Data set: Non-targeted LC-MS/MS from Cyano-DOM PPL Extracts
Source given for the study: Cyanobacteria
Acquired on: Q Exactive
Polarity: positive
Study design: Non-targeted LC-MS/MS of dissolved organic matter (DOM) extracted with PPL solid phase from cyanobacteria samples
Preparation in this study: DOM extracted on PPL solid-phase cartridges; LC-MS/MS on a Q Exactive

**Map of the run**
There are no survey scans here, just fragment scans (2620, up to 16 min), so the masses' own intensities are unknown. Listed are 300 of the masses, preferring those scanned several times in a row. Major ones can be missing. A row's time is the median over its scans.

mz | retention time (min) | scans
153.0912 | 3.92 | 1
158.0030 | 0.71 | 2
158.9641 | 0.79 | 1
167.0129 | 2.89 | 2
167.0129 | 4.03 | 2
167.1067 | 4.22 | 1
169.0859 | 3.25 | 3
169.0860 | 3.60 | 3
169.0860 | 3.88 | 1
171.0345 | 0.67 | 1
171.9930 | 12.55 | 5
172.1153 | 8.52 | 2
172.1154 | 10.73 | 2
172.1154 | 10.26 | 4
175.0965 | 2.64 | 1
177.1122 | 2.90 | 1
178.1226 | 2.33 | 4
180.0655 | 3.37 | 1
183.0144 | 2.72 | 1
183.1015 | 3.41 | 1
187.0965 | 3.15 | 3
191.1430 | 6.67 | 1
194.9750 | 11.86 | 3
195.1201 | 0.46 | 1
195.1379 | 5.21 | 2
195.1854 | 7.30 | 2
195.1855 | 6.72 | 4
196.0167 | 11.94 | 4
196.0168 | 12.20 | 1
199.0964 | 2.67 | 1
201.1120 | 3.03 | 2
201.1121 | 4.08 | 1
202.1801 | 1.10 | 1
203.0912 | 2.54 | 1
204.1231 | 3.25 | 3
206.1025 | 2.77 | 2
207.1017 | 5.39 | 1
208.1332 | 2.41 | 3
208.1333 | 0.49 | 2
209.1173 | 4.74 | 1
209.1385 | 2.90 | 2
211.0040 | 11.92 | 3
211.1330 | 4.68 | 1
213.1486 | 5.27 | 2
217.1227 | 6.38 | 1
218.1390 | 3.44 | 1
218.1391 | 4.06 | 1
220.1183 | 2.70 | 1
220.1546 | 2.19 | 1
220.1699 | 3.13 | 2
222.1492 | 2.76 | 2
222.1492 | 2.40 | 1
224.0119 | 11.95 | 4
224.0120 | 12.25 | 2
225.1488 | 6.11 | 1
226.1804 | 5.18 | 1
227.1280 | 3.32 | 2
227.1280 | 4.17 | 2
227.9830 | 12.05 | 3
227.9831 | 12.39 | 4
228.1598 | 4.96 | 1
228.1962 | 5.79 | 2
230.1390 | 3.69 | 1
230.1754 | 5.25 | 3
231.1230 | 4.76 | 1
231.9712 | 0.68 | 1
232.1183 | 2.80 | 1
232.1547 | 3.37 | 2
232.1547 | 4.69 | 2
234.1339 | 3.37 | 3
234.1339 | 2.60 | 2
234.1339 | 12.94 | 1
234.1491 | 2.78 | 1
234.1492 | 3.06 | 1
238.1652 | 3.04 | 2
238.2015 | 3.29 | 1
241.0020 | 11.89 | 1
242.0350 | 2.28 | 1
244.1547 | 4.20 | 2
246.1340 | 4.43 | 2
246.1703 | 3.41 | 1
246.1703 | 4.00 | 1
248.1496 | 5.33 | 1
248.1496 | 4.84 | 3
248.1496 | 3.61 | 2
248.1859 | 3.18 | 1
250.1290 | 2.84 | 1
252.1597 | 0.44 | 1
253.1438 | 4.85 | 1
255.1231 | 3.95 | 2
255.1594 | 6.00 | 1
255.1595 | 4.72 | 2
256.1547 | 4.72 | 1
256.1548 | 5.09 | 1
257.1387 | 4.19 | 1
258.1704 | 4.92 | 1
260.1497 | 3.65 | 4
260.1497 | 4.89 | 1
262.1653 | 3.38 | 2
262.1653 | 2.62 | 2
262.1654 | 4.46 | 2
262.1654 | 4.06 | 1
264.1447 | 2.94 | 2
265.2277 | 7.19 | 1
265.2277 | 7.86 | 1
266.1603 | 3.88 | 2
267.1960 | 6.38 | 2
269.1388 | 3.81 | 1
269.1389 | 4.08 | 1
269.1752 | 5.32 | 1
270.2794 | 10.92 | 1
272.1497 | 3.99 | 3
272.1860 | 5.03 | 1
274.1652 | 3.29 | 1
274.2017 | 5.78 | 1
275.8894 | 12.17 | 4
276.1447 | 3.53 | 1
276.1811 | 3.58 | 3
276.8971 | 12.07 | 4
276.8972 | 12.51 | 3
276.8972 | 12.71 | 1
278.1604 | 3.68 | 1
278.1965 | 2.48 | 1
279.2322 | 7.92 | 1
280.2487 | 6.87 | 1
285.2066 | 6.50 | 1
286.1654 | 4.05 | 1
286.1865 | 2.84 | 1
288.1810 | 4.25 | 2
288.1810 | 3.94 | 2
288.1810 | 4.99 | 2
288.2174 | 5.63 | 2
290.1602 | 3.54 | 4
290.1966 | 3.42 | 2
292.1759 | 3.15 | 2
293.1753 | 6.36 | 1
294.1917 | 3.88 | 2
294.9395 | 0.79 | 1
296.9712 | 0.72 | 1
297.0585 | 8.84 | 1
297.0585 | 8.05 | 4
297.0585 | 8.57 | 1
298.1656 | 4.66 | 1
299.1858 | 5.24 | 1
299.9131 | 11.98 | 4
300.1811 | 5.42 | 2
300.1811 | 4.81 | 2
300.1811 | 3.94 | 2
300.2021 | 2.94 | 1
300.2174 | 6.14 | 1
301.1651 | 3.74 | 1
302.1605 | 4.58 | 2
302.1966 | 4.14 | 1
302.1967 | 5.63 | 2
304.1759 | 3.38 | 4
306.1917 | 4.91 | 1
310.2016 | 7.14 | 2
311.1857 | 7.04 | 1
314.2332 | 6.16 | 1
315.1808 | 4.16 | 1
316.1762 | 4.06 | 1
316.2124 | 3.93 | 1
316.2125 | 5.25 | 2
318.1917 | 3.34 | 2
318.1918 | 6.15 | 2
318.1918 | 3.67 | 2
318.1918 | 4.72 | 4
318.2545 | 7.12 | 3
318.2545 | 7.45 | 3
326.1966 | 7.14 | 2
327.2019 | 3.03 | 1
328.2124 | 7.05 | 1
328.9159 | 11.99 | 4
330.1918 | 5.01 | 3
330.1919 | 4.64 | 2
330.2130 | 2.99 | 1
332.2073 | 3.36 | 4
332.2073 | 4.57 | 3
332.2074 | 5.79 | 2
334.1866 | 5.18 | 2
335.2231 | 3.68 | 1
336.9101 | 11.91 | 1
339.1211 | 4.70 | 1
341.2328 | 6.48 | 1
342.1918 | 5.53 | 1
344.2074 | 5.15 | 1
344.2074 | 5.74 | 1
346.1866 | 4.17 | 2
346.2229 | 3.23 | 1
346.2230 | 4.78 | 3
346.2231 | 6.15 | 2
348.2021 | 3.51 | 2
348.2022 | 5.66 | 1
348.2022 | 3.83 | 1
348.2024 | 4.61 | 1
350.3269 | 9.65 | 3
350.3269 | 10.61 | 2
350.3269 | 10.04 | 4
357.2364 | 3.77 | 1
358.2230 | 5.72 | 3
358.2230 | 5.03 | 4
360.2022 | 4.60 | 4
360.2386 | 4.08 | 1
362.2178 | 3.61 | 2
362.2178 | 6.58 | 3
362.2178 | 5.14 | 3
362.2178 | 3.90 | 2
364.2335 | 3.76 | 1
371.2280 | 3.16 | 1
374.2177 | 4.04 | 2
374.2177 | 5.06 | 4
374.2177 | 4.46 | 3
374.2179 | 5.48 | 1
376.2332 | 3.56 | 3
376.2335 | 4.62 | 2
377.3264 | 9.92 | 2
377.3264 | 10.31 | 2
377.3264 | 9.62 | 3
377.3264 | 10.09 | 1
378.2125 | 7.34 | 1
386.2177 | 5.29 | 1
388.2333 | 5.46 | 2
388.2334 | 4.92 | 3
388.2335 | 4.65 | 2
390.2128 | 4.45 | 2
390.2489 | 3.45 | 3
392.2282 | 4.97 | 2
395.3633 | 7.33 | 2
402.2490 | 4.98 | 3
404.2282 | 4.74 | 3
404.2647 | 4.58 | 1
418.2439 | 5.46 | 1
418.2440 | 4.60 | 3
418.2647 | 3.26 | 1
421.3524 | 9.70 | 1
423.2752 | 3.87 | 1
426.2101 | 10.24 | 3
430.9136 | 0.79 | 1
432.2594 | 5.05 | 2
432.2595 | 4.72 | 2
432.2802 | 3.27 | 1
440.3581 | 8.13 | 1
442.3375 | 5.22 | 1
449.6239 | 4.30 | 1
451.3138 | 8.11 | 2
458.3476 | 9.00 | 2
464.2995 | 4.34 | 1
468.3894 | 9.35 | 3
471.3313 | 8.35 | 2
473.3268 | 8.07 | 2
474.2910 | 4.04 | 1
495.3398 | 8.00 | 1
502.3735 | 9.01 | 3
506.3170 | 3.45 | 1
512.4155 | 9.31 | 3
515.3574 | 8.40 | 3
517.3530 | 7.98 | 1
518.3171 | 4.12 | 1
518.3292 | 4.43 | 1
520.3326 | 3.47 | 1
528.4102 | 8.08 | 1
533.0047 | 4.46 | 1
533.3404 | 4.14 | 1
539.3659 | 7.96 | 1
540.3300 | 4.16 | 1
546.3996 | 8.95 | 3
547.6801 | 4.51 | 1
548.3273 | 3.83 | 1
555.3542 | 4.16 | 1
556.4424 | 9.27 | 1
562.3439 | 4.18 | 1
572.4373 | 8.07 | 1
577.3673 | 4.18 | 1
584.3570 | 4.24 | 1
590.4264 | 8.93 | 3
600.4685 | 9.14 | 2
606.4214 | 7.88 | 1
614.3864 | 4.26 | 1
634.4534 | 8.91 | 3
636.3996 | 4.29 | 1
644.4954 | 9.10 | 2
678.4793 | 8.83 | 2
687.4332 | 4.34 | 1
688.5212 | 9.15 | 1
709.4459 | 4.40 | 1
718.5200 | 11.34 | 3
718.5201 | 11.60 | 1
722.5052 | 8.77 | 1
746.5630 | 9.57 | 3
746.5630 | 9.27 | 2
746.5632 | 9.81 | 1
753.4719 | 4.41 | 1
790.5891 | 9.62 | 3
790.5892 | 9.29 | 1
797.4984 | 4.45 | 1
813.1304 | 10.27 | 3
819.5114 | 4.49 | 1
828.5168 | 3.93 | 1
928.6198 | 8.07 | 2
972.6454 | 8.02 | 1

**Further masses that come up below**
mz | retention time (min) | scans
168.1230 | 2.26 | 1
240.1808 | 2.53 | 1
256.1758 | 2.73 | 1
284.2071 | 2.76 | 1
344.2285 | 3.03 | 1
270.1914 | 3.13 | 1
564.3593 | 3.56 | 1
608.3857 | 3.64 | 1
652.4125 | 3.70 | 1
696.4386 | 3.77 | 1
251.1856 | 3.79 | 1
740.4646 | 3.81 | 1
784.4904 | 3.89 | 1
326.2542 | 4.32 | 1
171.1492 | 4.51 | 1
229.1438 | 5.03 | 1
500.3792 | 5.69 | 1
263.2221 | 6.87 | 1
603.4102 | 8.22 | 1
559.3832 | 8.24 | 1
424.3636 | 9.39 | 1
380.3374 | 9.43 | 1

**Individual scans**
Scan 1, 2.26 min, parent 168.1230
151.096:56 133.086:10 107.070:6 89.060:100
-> Losses from the precursor: NH3 to 151.096. Likely Triethylene glycol, OCCOCCOCCO (C6H14O4, [M+NH4]+). (p = 0.81). Class: Organooxygen compounds.
Chance of each structure for C6H14O4 [M+NH4]+: Triethylene glycol, OCCOCCOCCO (81%); other (19%)

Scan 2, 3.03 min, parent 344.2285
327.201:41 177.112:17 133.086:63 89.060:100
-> C14H30O8, seen as [M+NH4]+; assigned to heptaethylene glycol, OCCOCCOCCOCCOCCOCCOCCO. (p = 0.96). Class: Organooxygen compounds.
Chance of each structure for C14H30O8 [M+NH4]+: heptaethylene glycol, OCCOCCOCCOCCOCCOCCOCCO (96%); other (4%)

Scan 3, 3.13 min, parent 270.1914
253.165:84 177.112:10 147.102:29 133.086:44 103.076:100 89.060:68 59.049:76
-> C11H24O6, seen as [M+NH4]+; assigned to 2,5,8,11,14-Pentaoxahexadecan-16-ol, COCCOCCOCCOCCOCCO. (p = 0.94). Class: Organooxygen compounds.
Chance of each structure for C11H24O6 [M+NH4]+: 2,5,8,11,14-Pentaoxahexadecan-16-ol, COCCOCCOCCOCCOCCO (94%); other (6%)

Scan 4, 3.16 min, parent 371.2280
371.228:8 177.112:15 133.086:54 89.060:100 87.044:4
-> C16H34O9, seen as [M+H]+; assigned to Octaethylene glycol, OCCOCCOCCOCCOCCOCCOCCOCCO. (p = 0.92). Class: Organooxygen compounds.
Chance of each structure for C16H34O9 [M+H]+: Octaethylene glycol, OCCOCCOCCOCCOCCOCCOCCOCCO (92%); other (8%)

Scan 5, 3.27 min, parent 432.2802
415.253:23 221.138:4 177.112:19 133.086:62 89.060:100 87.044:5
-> Losses from the precursor: NH3 to 415.253. Likely Nonaethylene glycol, OCCOCCOCCOCCOCCOCCOCCOCCOCCO (C18H38O10, [M+NH4]+). (p = 0.88). Class: Organooxygen compounds.
Chance of each structure for C18H38O10 [M+NH4]+: Nonaethylene glycol, OCCOCCOCCOCCOCCOCCOCCOCCOCCO (88%); other (12%)

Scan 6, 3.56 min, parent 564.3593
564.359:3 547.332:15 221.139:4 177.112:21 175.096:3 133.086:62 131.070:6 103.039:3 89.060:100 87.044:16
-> C24H50O13, seen as [M+NH4]+. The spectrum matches dodecaethylene glycol, OCCOCCOCCOCCOCCOCCOCCOCCOCCOCCOCCOCCO (MSI level 2). Compound class: Organic oxygen compounds > Organooxygen compounds.

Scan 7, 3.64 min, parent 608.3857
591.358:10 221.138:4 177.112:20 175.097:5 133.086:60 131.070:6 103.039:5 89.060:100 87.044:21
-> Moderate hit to HO-PEG13-OH, OCCOCCOCCOCCOCCOCCOCCOCCOCCOCCOCCOCCOCCO; C26H54O14 as [M+NH4]+. The formula is firmer than the structure.

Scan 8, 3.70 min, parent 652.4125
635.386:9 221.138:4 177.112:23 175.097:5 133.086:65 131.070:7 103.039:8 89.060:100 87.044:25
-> Tentative: HO-PEG14-OH (C28H58O15, [M+NH4]+), OCCOCCOCCOCCOCCOCCOCCOCCOCCOCCOCCOCCOCCOCCO, or a close isomer.

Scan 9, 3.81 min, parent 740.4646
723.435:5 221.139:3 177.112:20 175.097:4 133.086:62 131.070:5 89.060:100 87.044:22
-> Likely HO-PEG16-OH, OCCOCCOCCOCCOCCOCCOCCOCCOCCOCCOCCOCCOCCOCCOCCOCCO (C32H66O17, [M+NH4]+). (p = 0.83). Class: Organooxygen compounds.
Chance of each structure for C32H66O17 [M+NH4]+: HO-PEG16-OH, OCCOCCOCCOCCOCCOCCOCCOCCOCCOCCOCCOCCOCCOCCOCCOCCO (83%); other (17%)

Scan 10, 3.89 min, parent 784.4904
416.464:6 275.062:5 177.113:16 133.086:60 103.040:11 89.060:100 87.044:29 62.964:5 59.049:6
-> Likely HO-PEG17-OH, OCCOCCOCCOCCOCCOCCOCCOCCOCCOCCOCCOCCOCCOCCOCCOCCOCCO (C34H70O18, [M+NH4]+). (p = 0.86). Class: Organooxygen compounds.
Chance of each structure for C34H70O18 [M+NH4]+: HO-PEG17-OH, OCCOCCOCCOCCOCCOCCOCCOCCOCCOCCOCCOCCOCCOCCOCCOCCOCCO (86%); other (14%)

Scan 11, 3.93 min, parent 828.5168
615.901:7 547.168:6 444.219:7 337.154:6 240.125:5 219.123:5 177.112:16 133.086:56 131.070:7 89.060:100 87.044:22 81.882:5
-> Tentatively OCCOCCOCCOCCOCCOCCOCCOCCOCCOCCOCCOCCOCCOCCOCCOCCOCCOCCO (C36H74O19, [M+NH4]+). (p = 0.68). Class: Organooxygen compounds.
Chance of each structure for C36H74O19 [M+NH4]+: OCCOCCOCCOCCOCCOCCOCCOCCOCCOCCOCCOCCOCCOCCOCCOCCOCCOCCO (68%); other (32%)

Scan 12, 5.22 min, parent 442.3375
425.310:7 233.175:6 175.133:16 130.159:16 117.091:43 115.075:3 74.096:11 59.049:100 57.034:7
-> Likely PPG (7), CC(O)COC(C)COC(C)COC(C)COC(C)COC(C)COC(C)CO (C21H44O8, [M+NH4]+). (p = 0.85). Class: Organooxygen compounds.
Chance of each structure for C21H44O8 [M+NH4]+: PPG (7), CC(O)COC(C)COC(C)COC(C)COC(C)COC(C)COC(C)CO (85%); CC(O)COCC(C)OCC(C)OCC(C)OCC(C)OCC(C)OCC(C)O (3%); other (12%)

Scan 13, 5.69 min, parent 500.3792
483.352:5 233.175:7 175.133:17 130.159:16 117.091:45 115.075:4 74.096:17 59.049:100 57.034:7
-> Likely PPG (8), CC(O)COC(C)COC(C)COC(C)COC(C)COC(C)COC(C)COC(C)CO (C24H50O9, [M+NH4]+). (p = 0.70). Class: Organooxygen compounds.
Chance of each structure for C24H50O9 [M+NH4]+: PPG (8), CC(O)COC(C)COC(C)COC(C)COC(C)COC(C)COC(C)COC(C)CO (70%); CC(O)COC(C)COC(C)COC(C)COCC(C)OCC(C)OCC(C)OCC(C)O (6%); other (24%)

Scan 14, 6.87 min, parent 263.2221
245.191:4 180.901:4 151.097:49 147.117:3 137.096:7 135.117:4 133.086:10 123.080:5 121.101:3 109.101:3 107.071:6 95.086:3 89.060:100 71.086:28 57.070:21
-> Tentatively 2-[2-(2-octoxyethoxy)ethoxy]ethanol, CCCCCCCCOCCOCCOCCO (C14H30O4, [M+H]+). (p = 0.69). Class: Organooxygen compounds.
Chance of each structure for C14H30O4 [M+H]+: 2-[2-(2-octoxyethoxy)ethoxy]ethanol, CCCCCCCCOCCOCCOCCO (69%); 2-[2-[2-(2-ethylhexoxy)ethoxy]ethoxy]ethanol, CCCCC(CC)COCCOCCOCCO (4%); other (27%)

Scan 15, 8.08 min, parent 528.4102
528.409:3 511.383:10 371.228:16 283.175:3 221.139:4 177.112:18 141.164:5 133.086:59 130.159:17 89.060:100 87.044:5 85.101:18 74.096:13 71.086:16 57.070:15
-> Likely CCCCCCCCCCOCCOCCOCCOCCOCCOCCOCCOCCO or a close isomer (C26H54O9, [M+NH4]+). (p = 0.70) Class: Organooxygen compounds.

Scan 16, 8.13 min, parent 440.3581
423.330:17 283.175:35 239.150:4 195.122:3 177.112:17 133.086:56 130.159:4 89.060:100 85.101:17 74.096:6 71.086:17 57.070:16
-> Losses from the precursor: NH3 to 423.330. [M+NH4]+ of C22H46O7; a weak lead is CCCCCCCCCCOCCOCCOCCOCCOCCOCCO or something close to it. (p = 0.64) Class: Organooxygen compounds.

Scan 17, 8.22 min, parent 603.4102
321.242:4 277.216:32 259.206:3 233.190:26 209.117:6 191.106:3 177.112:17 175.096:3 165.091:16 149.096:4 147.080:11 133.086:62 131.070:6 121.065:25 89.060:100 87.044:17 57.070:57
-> Tentatively Igepal CA, CC(C)(C)CC(C)(C)c1ccc(OCCOCCOCCOCCOCCOCCOCCOCCOCCO)cc1 (C32H58O10, [M+H]+). (p = 0.58). Class: Benzene and substituted derivatives.
Chance of each structure for C32H58O10 [M+H]+: Igepal CA, CC(C)(C)CC(C)(C)c1ccc(OCCOCCOCCOCCOCCOCCOCCOCCOCCO)cc1 (58%); other (42%)

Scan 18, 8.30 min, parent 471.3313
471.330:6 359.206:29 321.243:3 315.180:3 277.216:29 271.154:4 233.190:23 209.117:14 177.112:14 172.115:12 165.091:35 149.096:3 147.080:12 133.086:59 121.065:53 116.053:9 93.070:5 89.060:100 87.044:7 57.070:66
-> Likely CC(C)(C)CC(C)(C)c1ccc(OCCOCCOCCOCCOCCOCCO)cc1 (C26H46O7, [M+H]+). (p = 0.73).
Chance of each structure for C26H46O7 [M+H]+: CC(C)(C)CC(C)(C)c1ccc(OCCOCCOCCOCCOCCOCCO)cc1 (73%); other (27%)

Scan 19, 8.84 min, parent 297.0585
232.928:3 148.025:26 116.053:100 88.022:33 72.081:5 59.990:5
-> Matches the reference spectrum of Disulfiram. Formula C10H20N2S4, ion [M+H]+, structure CCN(CC)C(=S)SSC(=S)N(CC)CC. (Organic nitrogen compounds / Organonitrogen compounds)

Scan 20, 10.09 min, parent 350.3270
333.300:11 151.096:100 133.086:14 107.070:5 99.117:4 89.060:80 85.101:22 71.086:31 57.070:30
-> Losses from the precursor: NH3 to 333.300. [M+NH4]+ of C19H40O4; a weak lead is 2-[2-(2-tridecoxyethoxy)ethoxy]ethanol, CCCCCCCCCCCCCOCCOCCOCCO or something close to it. (p = 0.59) Class: Organooxygen compounds.

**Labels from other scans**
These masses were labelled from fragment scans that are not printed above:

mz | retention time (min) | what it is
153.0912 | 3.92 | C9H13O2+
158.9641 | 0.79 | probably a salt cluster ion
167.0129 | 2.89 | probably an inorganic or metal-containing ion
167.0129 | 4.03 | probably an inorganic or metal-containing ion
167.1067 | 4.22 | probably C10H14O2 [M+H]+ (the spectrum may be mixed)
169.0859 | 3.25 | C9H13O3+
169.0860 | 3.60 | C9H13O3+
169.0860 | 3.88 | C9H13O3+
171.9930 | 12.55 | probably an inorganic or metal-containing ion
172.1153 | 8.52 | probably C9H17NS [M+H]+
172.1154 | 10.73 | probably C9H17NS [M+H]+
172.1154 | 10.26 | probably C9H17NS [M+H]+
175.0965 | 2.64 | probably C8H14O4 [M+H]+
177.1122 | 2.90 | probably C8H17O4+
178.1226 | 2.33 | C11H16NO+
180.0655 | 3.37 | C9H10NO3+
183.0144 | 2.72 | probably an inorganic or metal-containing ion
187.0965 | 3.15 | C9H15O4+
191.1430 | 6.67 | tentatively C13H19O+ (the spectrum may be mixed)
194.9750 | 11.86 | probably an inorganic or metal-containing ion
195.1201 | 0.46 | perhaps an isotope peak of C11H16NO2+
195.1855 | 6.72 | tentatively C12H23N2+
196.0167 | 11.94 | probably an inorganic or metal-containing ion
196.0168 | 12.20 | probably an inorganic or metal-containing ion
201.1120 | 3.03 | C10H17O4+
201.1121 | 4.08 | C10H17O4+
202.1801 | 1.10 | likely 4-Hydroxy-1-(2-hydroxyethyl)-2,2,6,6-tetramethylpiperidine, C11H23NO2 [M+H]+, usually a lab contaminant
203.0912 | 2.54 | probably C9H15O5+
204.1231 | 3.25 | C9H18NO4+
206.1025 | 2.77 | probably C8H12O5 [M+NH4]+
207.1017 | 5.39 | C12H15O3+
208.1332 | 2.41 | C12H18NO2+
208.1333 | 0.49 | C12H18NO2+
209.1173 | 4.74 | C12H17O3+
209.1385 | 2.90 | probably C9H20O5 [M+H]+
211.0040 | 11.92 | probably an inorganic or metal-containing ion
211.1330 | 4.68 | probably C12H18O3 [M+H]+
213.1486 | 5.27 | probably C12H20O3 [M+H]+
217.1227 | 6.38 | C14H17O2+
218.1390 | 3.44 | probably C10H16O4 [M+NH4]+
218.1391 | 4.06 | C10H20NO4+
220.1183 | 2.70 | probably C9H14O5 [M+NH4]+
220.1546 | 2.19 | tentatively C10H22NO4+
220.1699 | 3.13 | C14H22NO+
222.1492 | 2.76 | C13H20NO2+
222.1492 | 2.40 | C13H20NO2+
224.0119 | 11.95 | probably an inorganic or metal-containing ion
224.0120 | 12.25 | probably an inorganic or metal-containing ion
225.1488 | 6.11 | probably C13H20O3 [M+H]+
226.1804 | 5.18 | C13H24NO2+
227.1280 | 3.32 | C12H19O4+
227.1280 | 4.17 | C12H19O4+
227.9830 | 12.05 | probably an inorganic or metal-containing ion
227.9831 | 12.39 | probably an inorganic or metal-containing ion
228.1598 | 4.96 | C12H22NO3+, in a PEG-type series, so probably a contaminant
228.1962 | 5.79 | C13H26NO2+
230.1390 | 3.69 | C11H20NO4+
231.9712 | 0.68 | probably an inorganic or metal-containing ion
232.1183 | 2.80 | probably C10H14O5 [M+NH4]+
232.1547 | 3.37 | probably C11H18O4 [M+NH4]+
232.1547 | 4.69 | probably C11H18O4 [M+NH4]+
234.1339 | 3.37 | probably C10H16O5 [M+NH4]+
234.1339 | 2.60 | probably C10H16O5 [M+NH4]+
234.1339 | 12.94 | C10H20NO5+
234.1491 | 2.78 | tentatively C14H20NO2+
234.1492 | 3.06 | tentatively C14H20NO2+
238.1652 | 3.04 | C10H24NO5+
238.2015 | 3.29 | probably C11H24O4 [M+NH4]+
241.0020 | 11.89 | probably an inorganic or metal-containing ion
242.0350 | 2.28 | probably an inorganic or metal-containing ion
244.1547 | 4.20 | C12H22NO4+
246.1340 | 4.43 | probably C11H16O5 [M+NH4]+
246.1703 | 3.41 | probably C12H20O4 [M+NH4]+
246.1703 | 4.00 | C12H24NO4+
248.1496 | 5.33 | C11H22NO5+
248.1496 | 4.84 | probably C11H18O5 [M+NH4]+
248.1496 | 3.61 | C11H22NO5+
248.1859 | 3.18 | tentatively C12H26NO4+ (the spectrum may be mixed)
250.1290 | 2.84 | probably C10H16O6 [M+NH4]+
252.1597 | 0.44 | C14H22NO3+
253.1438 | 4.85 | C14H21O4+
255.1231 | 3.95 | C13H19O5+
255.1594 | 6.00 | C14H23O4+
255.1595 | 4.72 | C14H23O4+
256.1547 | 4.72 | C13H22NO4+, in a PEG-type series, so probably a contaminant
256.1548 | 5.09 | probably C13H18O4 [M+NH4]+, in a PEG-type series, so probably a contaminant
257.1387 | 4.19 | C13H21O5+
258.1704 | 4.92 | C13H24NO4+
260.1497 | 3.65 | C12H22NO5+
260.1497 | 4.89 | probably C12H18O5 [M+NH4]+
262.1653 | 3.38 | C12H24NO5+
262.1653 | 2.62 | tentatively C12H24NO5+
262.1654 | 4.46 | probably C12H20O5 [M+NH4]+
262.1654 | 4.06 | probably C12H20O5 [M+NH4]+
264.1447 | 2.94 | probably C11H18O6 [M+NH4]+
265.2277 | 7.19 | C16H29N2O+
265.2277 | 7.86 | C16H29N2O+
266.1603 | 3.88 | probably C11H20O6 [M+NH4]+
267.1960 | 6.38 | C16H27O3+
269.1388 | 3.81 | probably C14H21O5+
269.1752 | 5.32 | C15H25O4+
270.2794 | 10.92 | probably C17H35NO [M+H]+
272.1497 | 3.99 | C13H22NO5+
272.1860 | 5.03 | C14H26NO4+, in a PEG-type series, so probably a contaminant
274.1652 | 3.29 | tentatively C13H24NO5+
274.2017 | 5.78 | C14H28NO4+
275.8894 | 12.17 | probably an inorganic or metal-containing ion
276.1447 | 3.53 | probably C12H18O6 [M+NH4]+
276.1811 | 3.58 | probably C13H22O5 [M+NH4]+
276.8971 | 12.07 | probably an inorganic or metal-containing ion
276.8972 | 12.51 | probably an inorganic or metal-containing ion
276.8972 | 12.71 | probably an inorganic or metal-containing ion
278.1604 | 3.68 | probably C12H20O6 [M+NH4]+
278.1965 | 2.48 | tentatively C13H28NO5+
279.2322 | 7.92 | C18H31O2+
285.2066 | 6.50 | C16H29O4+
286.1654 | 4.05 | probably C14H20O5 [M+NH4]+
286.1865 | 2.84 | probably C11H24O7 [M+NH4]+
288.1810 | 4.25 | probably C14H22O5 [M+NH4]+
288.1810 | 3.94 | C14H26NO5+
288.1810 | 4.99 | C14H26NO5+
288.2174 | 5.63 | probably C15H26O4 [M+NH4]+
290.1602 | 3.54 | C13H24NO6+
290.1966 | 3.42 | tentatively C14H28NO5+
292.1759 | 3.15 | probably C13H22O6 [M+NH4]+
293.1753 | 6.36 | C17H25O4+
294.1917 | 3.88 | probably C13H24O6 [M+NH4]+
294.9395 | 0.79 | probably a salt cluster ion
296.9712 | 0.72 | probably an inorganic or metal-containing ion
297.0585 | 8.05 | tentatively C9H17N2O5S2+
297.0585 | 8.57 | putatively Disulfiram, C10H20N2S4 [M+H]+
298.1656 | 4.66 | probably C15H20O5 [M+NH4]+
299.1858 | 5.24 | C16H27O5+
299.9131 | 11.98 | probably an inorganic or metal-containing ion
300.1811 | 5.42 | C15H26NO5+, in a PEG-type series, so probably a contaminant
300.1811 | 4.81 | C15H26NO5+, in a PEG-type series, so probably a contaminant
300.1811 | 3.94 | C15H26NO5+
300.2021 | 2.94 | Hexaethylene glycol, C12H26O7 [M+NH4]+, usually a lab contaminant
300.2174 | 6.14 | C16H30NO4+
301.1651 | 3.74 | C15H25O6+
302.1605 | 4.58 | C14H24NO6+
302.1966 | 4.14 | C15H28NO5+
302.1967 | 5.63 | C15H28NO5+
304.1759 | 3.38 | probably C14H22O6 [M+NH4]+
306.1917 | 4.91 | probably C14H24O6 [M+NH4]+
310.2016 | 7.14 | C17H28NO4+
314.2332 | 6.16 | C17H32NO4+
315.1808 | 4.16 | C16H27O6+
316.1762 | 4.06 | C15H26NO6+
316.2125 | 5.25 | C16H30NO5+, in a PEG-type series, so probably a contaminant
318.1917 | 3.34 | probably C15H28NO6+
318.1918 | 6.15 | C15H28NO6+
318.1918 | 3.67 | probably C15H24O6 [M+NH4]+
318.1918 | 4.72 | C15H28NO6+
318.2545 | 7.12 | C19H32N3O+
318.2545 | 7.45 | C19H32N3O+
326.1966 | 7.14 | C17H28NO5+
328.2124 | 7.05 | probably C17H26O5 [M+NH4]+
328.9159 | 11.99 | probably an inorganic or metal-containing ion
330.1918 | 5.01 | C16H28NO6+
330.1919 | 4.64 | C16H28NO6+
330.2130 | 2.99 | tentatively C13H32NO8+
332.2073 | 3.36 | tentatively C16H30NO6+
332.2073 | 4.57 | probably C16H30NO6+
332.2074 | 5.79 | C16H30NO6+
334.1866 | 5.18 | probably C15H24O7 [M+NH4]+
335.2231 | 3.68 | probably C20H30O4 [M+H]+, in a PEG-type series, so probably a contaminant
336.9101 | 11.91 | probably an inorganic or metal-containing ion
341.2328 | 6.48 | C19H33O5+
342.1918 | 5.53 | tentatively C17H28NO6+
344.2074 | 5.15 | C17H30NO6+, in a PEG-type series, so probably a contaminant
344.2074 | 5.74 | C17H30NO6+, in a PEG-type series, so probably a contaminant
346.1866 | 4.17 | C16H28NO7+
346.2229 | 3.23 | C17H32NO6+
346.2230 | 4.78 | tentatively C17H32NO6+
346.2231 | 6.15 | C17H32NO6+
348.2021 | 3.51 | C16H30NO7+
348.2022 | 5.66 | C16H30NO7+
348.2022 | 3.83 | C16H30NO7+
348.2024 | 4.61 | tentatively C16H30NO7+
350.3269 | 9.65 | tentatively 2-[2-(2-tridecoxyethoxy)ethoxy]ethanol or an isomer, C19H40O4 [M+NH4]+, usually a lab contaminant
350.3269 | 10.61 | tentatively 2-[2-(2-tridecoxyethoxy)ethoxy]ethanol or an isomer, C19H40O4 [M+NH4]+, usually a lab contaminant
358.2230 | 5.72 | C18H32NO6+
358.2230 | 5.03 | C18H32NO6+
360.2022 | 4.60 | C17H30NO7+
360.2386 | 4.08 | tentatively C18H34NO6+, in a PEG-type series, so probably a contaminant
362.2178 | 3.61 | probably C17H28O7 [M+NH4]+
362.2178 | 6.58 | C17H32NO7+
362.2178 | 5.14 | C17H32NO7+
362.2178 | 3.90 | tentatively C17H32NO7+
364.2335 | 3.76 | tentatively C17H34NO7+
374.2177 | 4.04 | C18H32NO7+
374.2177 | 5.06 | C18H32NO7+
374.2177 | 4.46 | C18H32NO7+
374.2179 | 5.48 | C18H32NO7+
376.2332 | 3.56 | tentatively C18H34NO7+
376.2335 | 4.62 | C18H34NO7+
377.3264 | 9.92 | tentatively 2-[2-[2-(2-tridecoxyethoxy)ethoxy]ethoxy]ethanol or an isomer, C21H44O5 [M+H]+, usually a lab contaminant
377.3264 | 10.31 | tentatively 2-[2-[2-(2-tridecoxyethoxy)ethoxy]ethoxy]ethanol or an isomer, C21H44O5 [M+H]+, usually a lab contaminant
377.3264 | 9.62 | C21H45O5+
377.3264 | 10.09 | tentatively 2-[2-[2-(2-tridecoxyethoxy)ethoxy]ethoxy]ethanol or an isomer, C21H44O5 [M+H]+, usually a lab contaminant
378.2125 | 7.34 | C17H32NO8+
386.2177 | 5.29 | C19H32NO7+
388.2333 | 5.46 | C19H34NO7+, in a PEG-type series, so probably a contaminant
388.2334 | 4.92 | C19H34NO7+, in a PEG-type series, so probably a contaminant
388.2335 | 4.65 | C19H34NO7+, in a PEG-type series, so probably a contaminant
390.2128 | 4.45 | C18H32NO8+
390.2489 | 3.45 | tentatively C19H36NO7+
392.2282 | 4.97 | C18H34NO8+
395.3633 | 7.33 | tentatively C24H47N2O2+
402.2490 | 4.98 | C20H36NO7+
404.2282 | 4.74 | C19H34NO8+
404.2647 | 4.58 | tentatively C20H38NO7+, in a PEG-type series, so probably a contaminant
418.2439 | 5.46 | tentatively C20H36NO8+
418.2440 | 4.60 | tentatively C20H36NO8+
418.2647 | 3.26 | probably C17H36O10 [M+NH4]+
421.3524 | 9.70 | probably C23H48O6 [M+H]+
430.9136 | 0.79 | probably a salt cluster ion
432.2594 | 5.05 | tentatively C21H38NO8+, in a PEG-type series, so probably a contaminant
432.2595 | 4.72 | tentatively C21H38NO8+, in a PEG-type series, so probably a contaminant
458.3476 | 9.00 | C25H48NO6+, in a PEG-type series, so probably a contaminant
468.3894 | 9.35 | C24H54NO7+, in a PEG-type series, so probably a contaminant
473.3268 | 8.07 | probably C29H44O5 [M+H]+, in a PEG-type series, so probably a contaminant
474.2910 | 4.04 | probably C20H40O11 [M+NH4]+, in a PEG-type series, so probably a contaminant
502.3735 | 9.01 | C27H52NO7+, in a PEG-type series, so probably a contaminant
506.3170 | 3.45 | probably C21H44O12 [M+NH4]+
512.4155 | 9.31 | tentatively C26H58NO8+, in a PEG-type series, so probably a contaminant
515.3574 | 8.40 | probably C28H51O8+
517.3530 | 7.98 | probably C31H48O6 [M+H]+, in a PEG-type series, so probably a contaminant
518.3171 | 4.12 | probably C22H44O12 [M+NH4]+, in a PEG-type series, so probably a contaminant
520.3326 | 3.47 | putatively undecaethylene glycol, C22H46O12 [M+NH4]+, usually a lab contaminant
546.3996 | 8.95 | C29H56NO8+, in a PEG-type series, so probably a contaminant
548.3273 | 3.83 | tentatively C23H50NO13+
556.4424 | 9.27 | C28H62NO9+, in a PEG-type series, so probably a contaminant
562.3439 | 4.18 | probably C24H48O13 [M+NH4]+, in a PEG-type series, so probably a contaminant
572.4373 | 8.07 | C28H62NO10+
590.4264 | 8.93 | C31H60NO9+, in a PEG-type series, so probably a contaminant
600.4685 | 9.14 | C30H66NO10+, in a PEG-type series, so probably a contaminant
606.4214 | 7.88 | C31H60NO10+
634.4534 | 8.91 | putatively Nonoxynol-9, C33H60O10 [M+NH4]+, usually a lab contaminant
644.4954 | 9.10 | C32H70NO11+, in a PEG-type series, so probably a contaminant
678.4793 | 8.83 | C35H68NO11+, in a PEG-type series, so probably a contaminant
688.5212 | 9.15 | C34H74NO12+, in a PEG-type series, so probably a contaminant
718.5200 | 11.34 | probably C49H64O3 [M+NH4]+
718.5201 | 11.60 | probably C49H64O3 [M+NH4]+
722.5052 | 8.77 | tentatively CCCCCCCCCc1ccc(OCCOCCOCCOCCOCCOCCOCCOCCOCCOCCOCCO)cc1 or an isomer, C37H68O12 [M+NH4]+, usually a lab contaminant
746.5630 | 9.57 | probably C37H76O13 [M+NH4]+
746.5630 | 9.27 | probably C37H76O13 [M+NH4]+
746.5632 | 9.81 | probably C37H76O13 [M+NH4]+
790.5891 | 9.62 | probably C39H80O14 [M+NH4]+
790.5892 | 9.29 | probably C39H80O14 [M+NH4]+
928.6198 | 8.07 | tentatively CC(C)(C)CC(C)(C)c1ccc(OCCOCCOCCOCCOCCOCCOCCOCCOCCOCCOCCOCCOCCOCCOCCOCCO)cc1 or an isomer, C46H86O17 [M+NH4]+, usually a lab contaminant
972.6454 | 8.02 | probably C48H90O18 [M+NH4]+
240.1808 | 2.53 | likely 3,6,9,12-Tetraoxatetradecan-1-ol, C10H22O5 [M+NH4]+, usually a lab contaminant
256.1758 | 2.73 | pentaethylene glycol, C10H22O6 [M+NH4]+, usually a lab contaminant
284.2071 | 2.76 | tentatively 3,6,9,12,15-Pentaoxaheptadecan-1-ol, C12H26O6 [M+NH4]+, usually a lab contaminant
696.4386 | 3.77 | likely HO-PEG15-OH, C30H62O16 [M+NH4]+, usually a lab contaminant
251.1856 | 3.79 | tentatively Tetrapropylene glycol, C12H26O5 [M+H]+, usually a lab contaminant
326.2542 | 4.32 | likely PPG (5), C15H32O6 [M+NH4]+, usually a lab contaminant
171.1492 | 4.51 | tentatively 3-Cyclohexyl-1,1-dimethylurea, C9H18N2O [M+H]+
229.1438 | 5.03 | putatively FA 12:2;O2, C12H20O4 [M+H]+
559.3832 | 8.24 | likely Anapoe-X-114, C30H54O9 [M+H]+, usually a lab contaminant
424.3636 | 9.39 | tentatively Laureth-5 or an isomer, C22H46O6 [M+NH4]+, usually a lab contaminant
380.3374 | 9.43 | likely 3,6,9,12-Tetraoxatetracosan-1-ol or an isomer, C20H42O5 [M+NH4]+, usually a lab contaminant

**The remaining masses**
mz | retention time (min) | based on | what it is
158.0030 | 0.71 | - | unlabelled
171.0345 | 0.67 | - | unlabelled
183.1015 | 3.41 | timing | probably [M+H-H2O]+ of the molecule that gives 218.1390 (C10H16O4)
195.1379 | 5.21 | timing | probably [M+H-H2O]+ of the molecule that gives 213.1486 (C12H20O3)
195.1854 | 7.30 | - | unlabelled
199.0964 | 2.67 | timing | probably [M+H-H2O]+ of the molecule that gives 234.1339 (C10H16O5)
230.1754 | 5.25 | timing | probably [M+NH4]+ of the molecule that gives 213.1486 (C12H20O3)
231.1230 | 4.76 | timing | probably [M+H]+ of the molecule that gives 248.1496 (C11H18O5)
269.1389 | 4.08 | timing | probably [M+H]+ of the molecule that gives 286.1654 (C14H20O5)
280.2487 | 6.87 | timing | probably [M+NH4]+ of the molecule that gives 263.2221 (tentatively 2-[2-(2-octoxyethoxy)ethoxy]ethanol), usually a lab contaminant
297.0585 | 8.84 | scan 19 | putatively Disulfiram, C10H20N2S4 [M+H]+
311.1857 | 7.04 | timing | probably [M+H]+ of the molecule that gives 328.2124 (C17H26O5)
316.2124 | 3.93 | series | likely an ethoxylated polymer, in a series 44.026 Da apart in neutral mass
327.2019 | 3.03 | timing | probably [M+H]+ of the molecule that gives 344.2285 (heptaethylene glycol), usually a lab contaminant
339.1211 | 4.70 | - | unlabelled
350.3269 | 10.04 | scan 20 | tentatively 2-[2-(2-tridecoxyethoxy)ethoxy]ethanol or an isomer, C19H40O4 [M+NH4]+, usually a lab contaminant
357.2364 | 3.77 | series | likely an ethoxylated polymer, in a series 44.026 Da apart in neutral mass
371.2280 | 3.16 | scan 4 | Octaethylene glycol, C16H34O9 [M+H]+, usually a lab contaminant
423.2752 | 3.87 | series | likely an ethoxylated polymer, in a series 44.026 Da apart in neutral mass
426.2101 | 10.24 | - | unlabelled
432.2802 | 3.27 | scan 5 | likely Nonaethylene glycol, C18H38O10 [M+NH4]+, usually a lab contaminant
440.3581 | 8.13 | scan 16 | tentatively CCCCCCCCCCOCCOCCOCCOCCOCCOCCO or an isomer, C22H46O7 [M+NH4]+, usually a lab contaminant
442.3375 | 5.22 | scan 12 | likely PPG (7), C21H44O8 [M+NH4]+, usually a lab contaminant
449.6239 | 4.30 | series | likely an ethoxylated polymer, in a series 44.026 Da apart in neutral mass
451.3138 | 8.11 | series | likely an ethoxylated polymer, in a series 44.026 Da apart in neutral mass
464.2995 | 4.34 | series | likely an ethoxylated polymer, in a series 44.026 Da apart in neutral mass
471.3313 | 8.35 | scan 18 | likely CC(C)(C)CC(C)(C)c1ccc(OCCOCCOCCOCCOCCOCCO)cc1, C26H46O7 [M+H]+, usually a lab contaminant
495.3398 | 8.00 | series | likely an ethoxylated polymer, in a series 44.026 Da apart in neutral mass
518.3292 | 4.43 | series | likely an ethoxylated polymer, in a series 44.026 Da apart in neutral mass
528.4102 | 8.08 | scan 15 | likely CCCCCCCCCCOCCOCCOCCOCCOCCOCCOCCOCCO or an isomer, C26H54O9 [M+NH4]+, usually a lab contaminant
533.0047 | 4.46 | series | likely an ethoxylated polymer, in a series 44.026 Da apart in neutral mass
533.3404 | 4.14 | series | likely an ethoxylated polymer, in a series 44.026 Da apart in neutral mass
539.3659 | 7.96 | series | likely an ethoxylated polymer, in a series 44.026 Da apart in neutral mass
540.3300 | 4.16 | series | likely an ethoxylated polymer, in a series 44.026 Da apart in neutral mass
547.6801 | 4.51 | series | likely an ethoxylated polymer, in a series 44.026 Da apart in neutral mass
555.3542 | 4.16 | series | likely an ethoxylated polymer, in a series 44.026 Da apart in neutral mass
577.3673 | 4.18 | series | likely an ethoxylated polymer, in a series 44.026 Da apart in neutral mass
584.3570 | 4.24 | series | likely an ethoxylated polymer, in a series 44.026 Da apart in neutral mass
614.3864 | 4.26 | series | likely an ethoxylated polymer, in a series 44.026 Da apart in neutral mass
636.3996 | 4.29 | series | likely an ethoxylated polymer, in a series 44.026 Da apart in neutral mass
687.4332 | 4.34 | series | likely an ethoxylated polymer, in a series 44.026 Da apart in neutral mass
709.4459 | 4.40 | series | likely an ethoxylated polymer, in a series 44.026 Da apart in neutral mass
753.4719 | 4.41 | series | likely an ethoxylated polymer, in a series 44.026 Da apart in neutral mass
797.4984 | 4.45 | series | likely an ethoxylated polymer, in a series 44.026 Da apart in neutral mass
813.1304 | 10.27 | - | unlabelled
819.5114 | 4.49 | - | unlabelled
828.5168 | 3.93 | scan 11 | tentatively OCCOCCOCCOCCOCCOCCOCCOCCOCCOCCOCCOCCOCCOCCOCCOCCOCCOCCO, C36H74O19 [M+NH4]+, usually a lab contaminant
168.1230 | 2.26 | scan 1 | likely Triethylene glycol, C6H14O4 [M+NH4]+, usually a lab contaminant
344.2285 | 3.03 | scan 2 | heptaethylene glycol, C14H30O8 [M+NH4]+, usually a lab contaminant
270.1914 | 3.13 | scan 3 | 2,5,8,11,14-Pentaoxahexadecan-16-ol, C11H24O6 [M+NH4]+, usually a lab contaminant
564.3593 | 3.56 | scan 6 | putatively dodecaethylene glycol, C24H50O13 [M+NH4]+, usually a lab contaminant
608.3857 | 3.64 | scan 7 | tentatively HO-PEG13-OH or an isomer, C26H54O14 [M+NH4]+, usually a lab contaminant
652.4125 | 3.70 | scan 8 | tentatively HO-PEG14-OH or an isomer, C28H58O15 [M+NH4]+, usually a lab contaminant
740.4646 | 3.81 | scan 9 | likely HO-PEG16-OH, C32H66O17 [M+NH4]+, usually a lab contaminant
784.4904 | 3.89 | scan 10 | likely HO-PEG17-OH, C34H70O18 [M+NH4]+, usually a lab contaminant
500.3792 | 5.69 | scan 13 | likely PPG (8), C24H50O9 [M+NH4]+, usually a lab contaminant
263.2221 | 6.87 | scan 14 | tentatively 2-[2-(2-octoxyethoxy)ethoxy]ethanol, C14H30O4 [M+H]+, usually a lab contaminant
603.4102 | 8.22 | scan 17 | tentatively Igepal CA, C32H58O10 [M+H]+, usually a lab contaminant

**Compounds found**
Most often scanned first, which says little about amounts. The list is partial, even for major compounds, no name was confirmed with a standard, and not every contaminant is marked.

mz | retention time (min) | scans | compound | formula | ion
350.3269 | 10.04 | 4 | tentatively 2-[2-(2-tridecoxyethoxy)ethoxy]ethanol or an isomer, usually a lab contaminant | C19H40O4 | [M+NH4]+
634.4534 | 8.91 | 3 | putatively Nonoxynol-9, usually a lab contaminant | C33H60O10 | [M+NH4]+
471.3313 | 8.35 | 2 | likely CC(C)(C)CC(C)(C)c1ccc(OCCOCCOCCOCCOCCOCCO)cc1, usually a lab contaminant | C26H46O7 | [M+H]+
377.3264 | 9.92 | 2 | tentatively 2-[2-[2-(2-tridecoxyethoxy)ethoxy]ethoxy]ethanol or an isomer, usually a lab contaminant | C21H44O5 | [M+H]+
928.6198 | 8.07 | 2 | tentatively CC(C)(C)CC(C)(C)c1ccc(OCCOCCOCCOCCOCCOCCOCCOCCOCCOCCOCCOCCOCCOCCOCCOCCO)cc1 or an isomer, usually a lab contaminant | C46H86O17 | [M+NH4]+
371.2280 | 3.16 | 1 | Octaethylene glycol, usually a lab contaminant | C16H34O9 | [M+H]+
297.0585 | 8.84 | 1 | putatively Disulfiram | C10H20N2S4 | [M+H]+
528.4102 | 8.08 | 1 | likely CCCCCCCCCCOCCOCCOCCOCCOCCOCCOCCOCCO or an isomer, usually a lab contaminant | C26H54O9 | [M+NH4]+
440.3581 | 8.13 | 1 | tentatively CCCCCCCCCCOCCOCCOCCOCCOCCOCCO or an isomer, usually a lab contaminant | C22H46O7 | [M+NH4]+
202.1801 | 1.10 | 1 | likely 4-Hydroxy-1-(2-hydroxyethyl)-2,2,6,6-tetramethylpiperidine, usually a lab contaminant | C11H23NO2 | [M+H]+
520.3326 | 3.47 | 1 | putatively undecaethylene glycol, usually a lab contaminant | C22H46O12 | [M+NH4]+
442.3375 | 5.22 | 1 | likely PPG (7), usually a lab contaminant | C21H44O8 | [M+NH4]+
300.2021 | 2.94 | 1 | Hexaethylene glycol, usually a lab contaminant | C12H26O7 | [M+NH4]+
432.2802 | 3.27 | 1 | likely Nonaethylene glycol, usually a lab contaminant | C18H38O10 | [M+NH4]+
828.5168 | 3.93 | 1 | tentatively OCCOCCOCCOCCOCCOCCOCCOCCOCCOCCOCCOCCOCCOCCOCCOCCOCCOCCO, usually a lab contaminant | C36H74O19 | [M+NH4]+
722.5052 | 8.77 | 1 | tentatively CCCCCCCCCc1ccc(OCCOCCOCCOCCOCCOCCOCCOCCOCCOCCOCCO)cc1 or an isomer, usually a lab contaminant | C37H68O12 | [M+NH4]+
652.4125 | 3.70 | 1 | tentatively HO-PEG14-OH or an isomer, usually a lab contaminant | C28H58O15 | [M+NH4]+
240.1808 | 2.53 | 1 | likely 3,6,9,12-Tetraoxatetradecan-1-ol, usually a lab contaminant | C10H22O5 | [M+NH4]+
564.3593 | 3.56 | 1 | putatively dodecaethylene glycol, usually a lab contaminant | C24H50O13 | [M+NH4]+
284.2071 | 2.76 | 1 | tentatively 3,6,9,12,15-Pentaoxaheptadecan-1-ol, usually a lab contaminant | C12H26O6 | [M+NH4]+
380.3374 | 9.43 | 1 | likely 3,6,9,12-Tetraoxatetracosan-1-ol or an isomer, usually a lab contaminant | C20H42O5 | [M+NH4]+
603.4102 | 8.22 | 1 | tentatively Igepal CA, usually a lab contaminant | C32H58O10 | [M+H]+
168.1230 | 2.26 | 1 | likely Triethylene glycol, usually a lab contaminant | C6H14O4 | [M+NH4]+
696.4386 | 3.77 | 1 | likely HO-PEG15-OH, usually a lab contaminant | C30H62O16 | [M+NH4]+
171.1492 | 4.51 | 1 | tentatively 3-Cyclohexyl-1,1-dimethylurea | C9H18N2O | [M+H]+
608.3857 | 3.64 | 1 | tentatively HO-PEG13-OH or an isomer, usually a lab contaminant | C26H54O14 | [M+NH4]+
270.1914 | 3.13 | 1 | 2,5,8,11,14-Pentaoxahexadecan-16-ol, usually a lab contaminant | C11H24O6 | [M+NH4]+
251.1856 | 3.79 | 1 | tentatively Tetrapropylene glycol, usually a lab contaminant | C12H26O5 | [M+H]+
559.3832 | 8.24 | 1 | likely Anapoe-X-114, usually a lab contaminant | C30H54O9 | [M+H]+
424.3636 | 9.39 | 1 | tentatively Laureth-5 or an isomer, usually a lab contaminant | C22H46O6 | [M+NH4]+
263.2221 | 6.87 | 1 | tentatively 2-[2-(2-octoxyethoxy)ethoxy]ethanol, usually a lab contaminant | C14H30O4 | [M+H]+
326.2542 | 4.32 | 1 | likely PPG (5), usually a lab contaminant | C15H32O6 | [M+NH4]+
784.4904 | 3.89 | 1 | likely HO-PEG17-OH, usually a lab contaminant | C34H70O18 | [M+NH4]+
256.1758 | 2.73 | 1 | pentaethylene glycol, usually a lab contaminant | C10H22O6 | [M+NH4]+
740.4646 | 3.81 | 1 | likely HO-PEG16-OH, usually a lab contaminant | C32H66O17 | [M+NH4]+
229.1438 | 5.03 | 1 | putatively FA 12:2;O2 | C12H20O4 | [M+H]+
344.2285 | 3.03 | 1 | heptaethylene glycol, usually a lab contaminant | C14H30O8 | [M+NH4]+
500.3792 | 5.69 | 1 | likely PPG (8), usually a lab contaminant | C24H50O9 | [M+NH4]+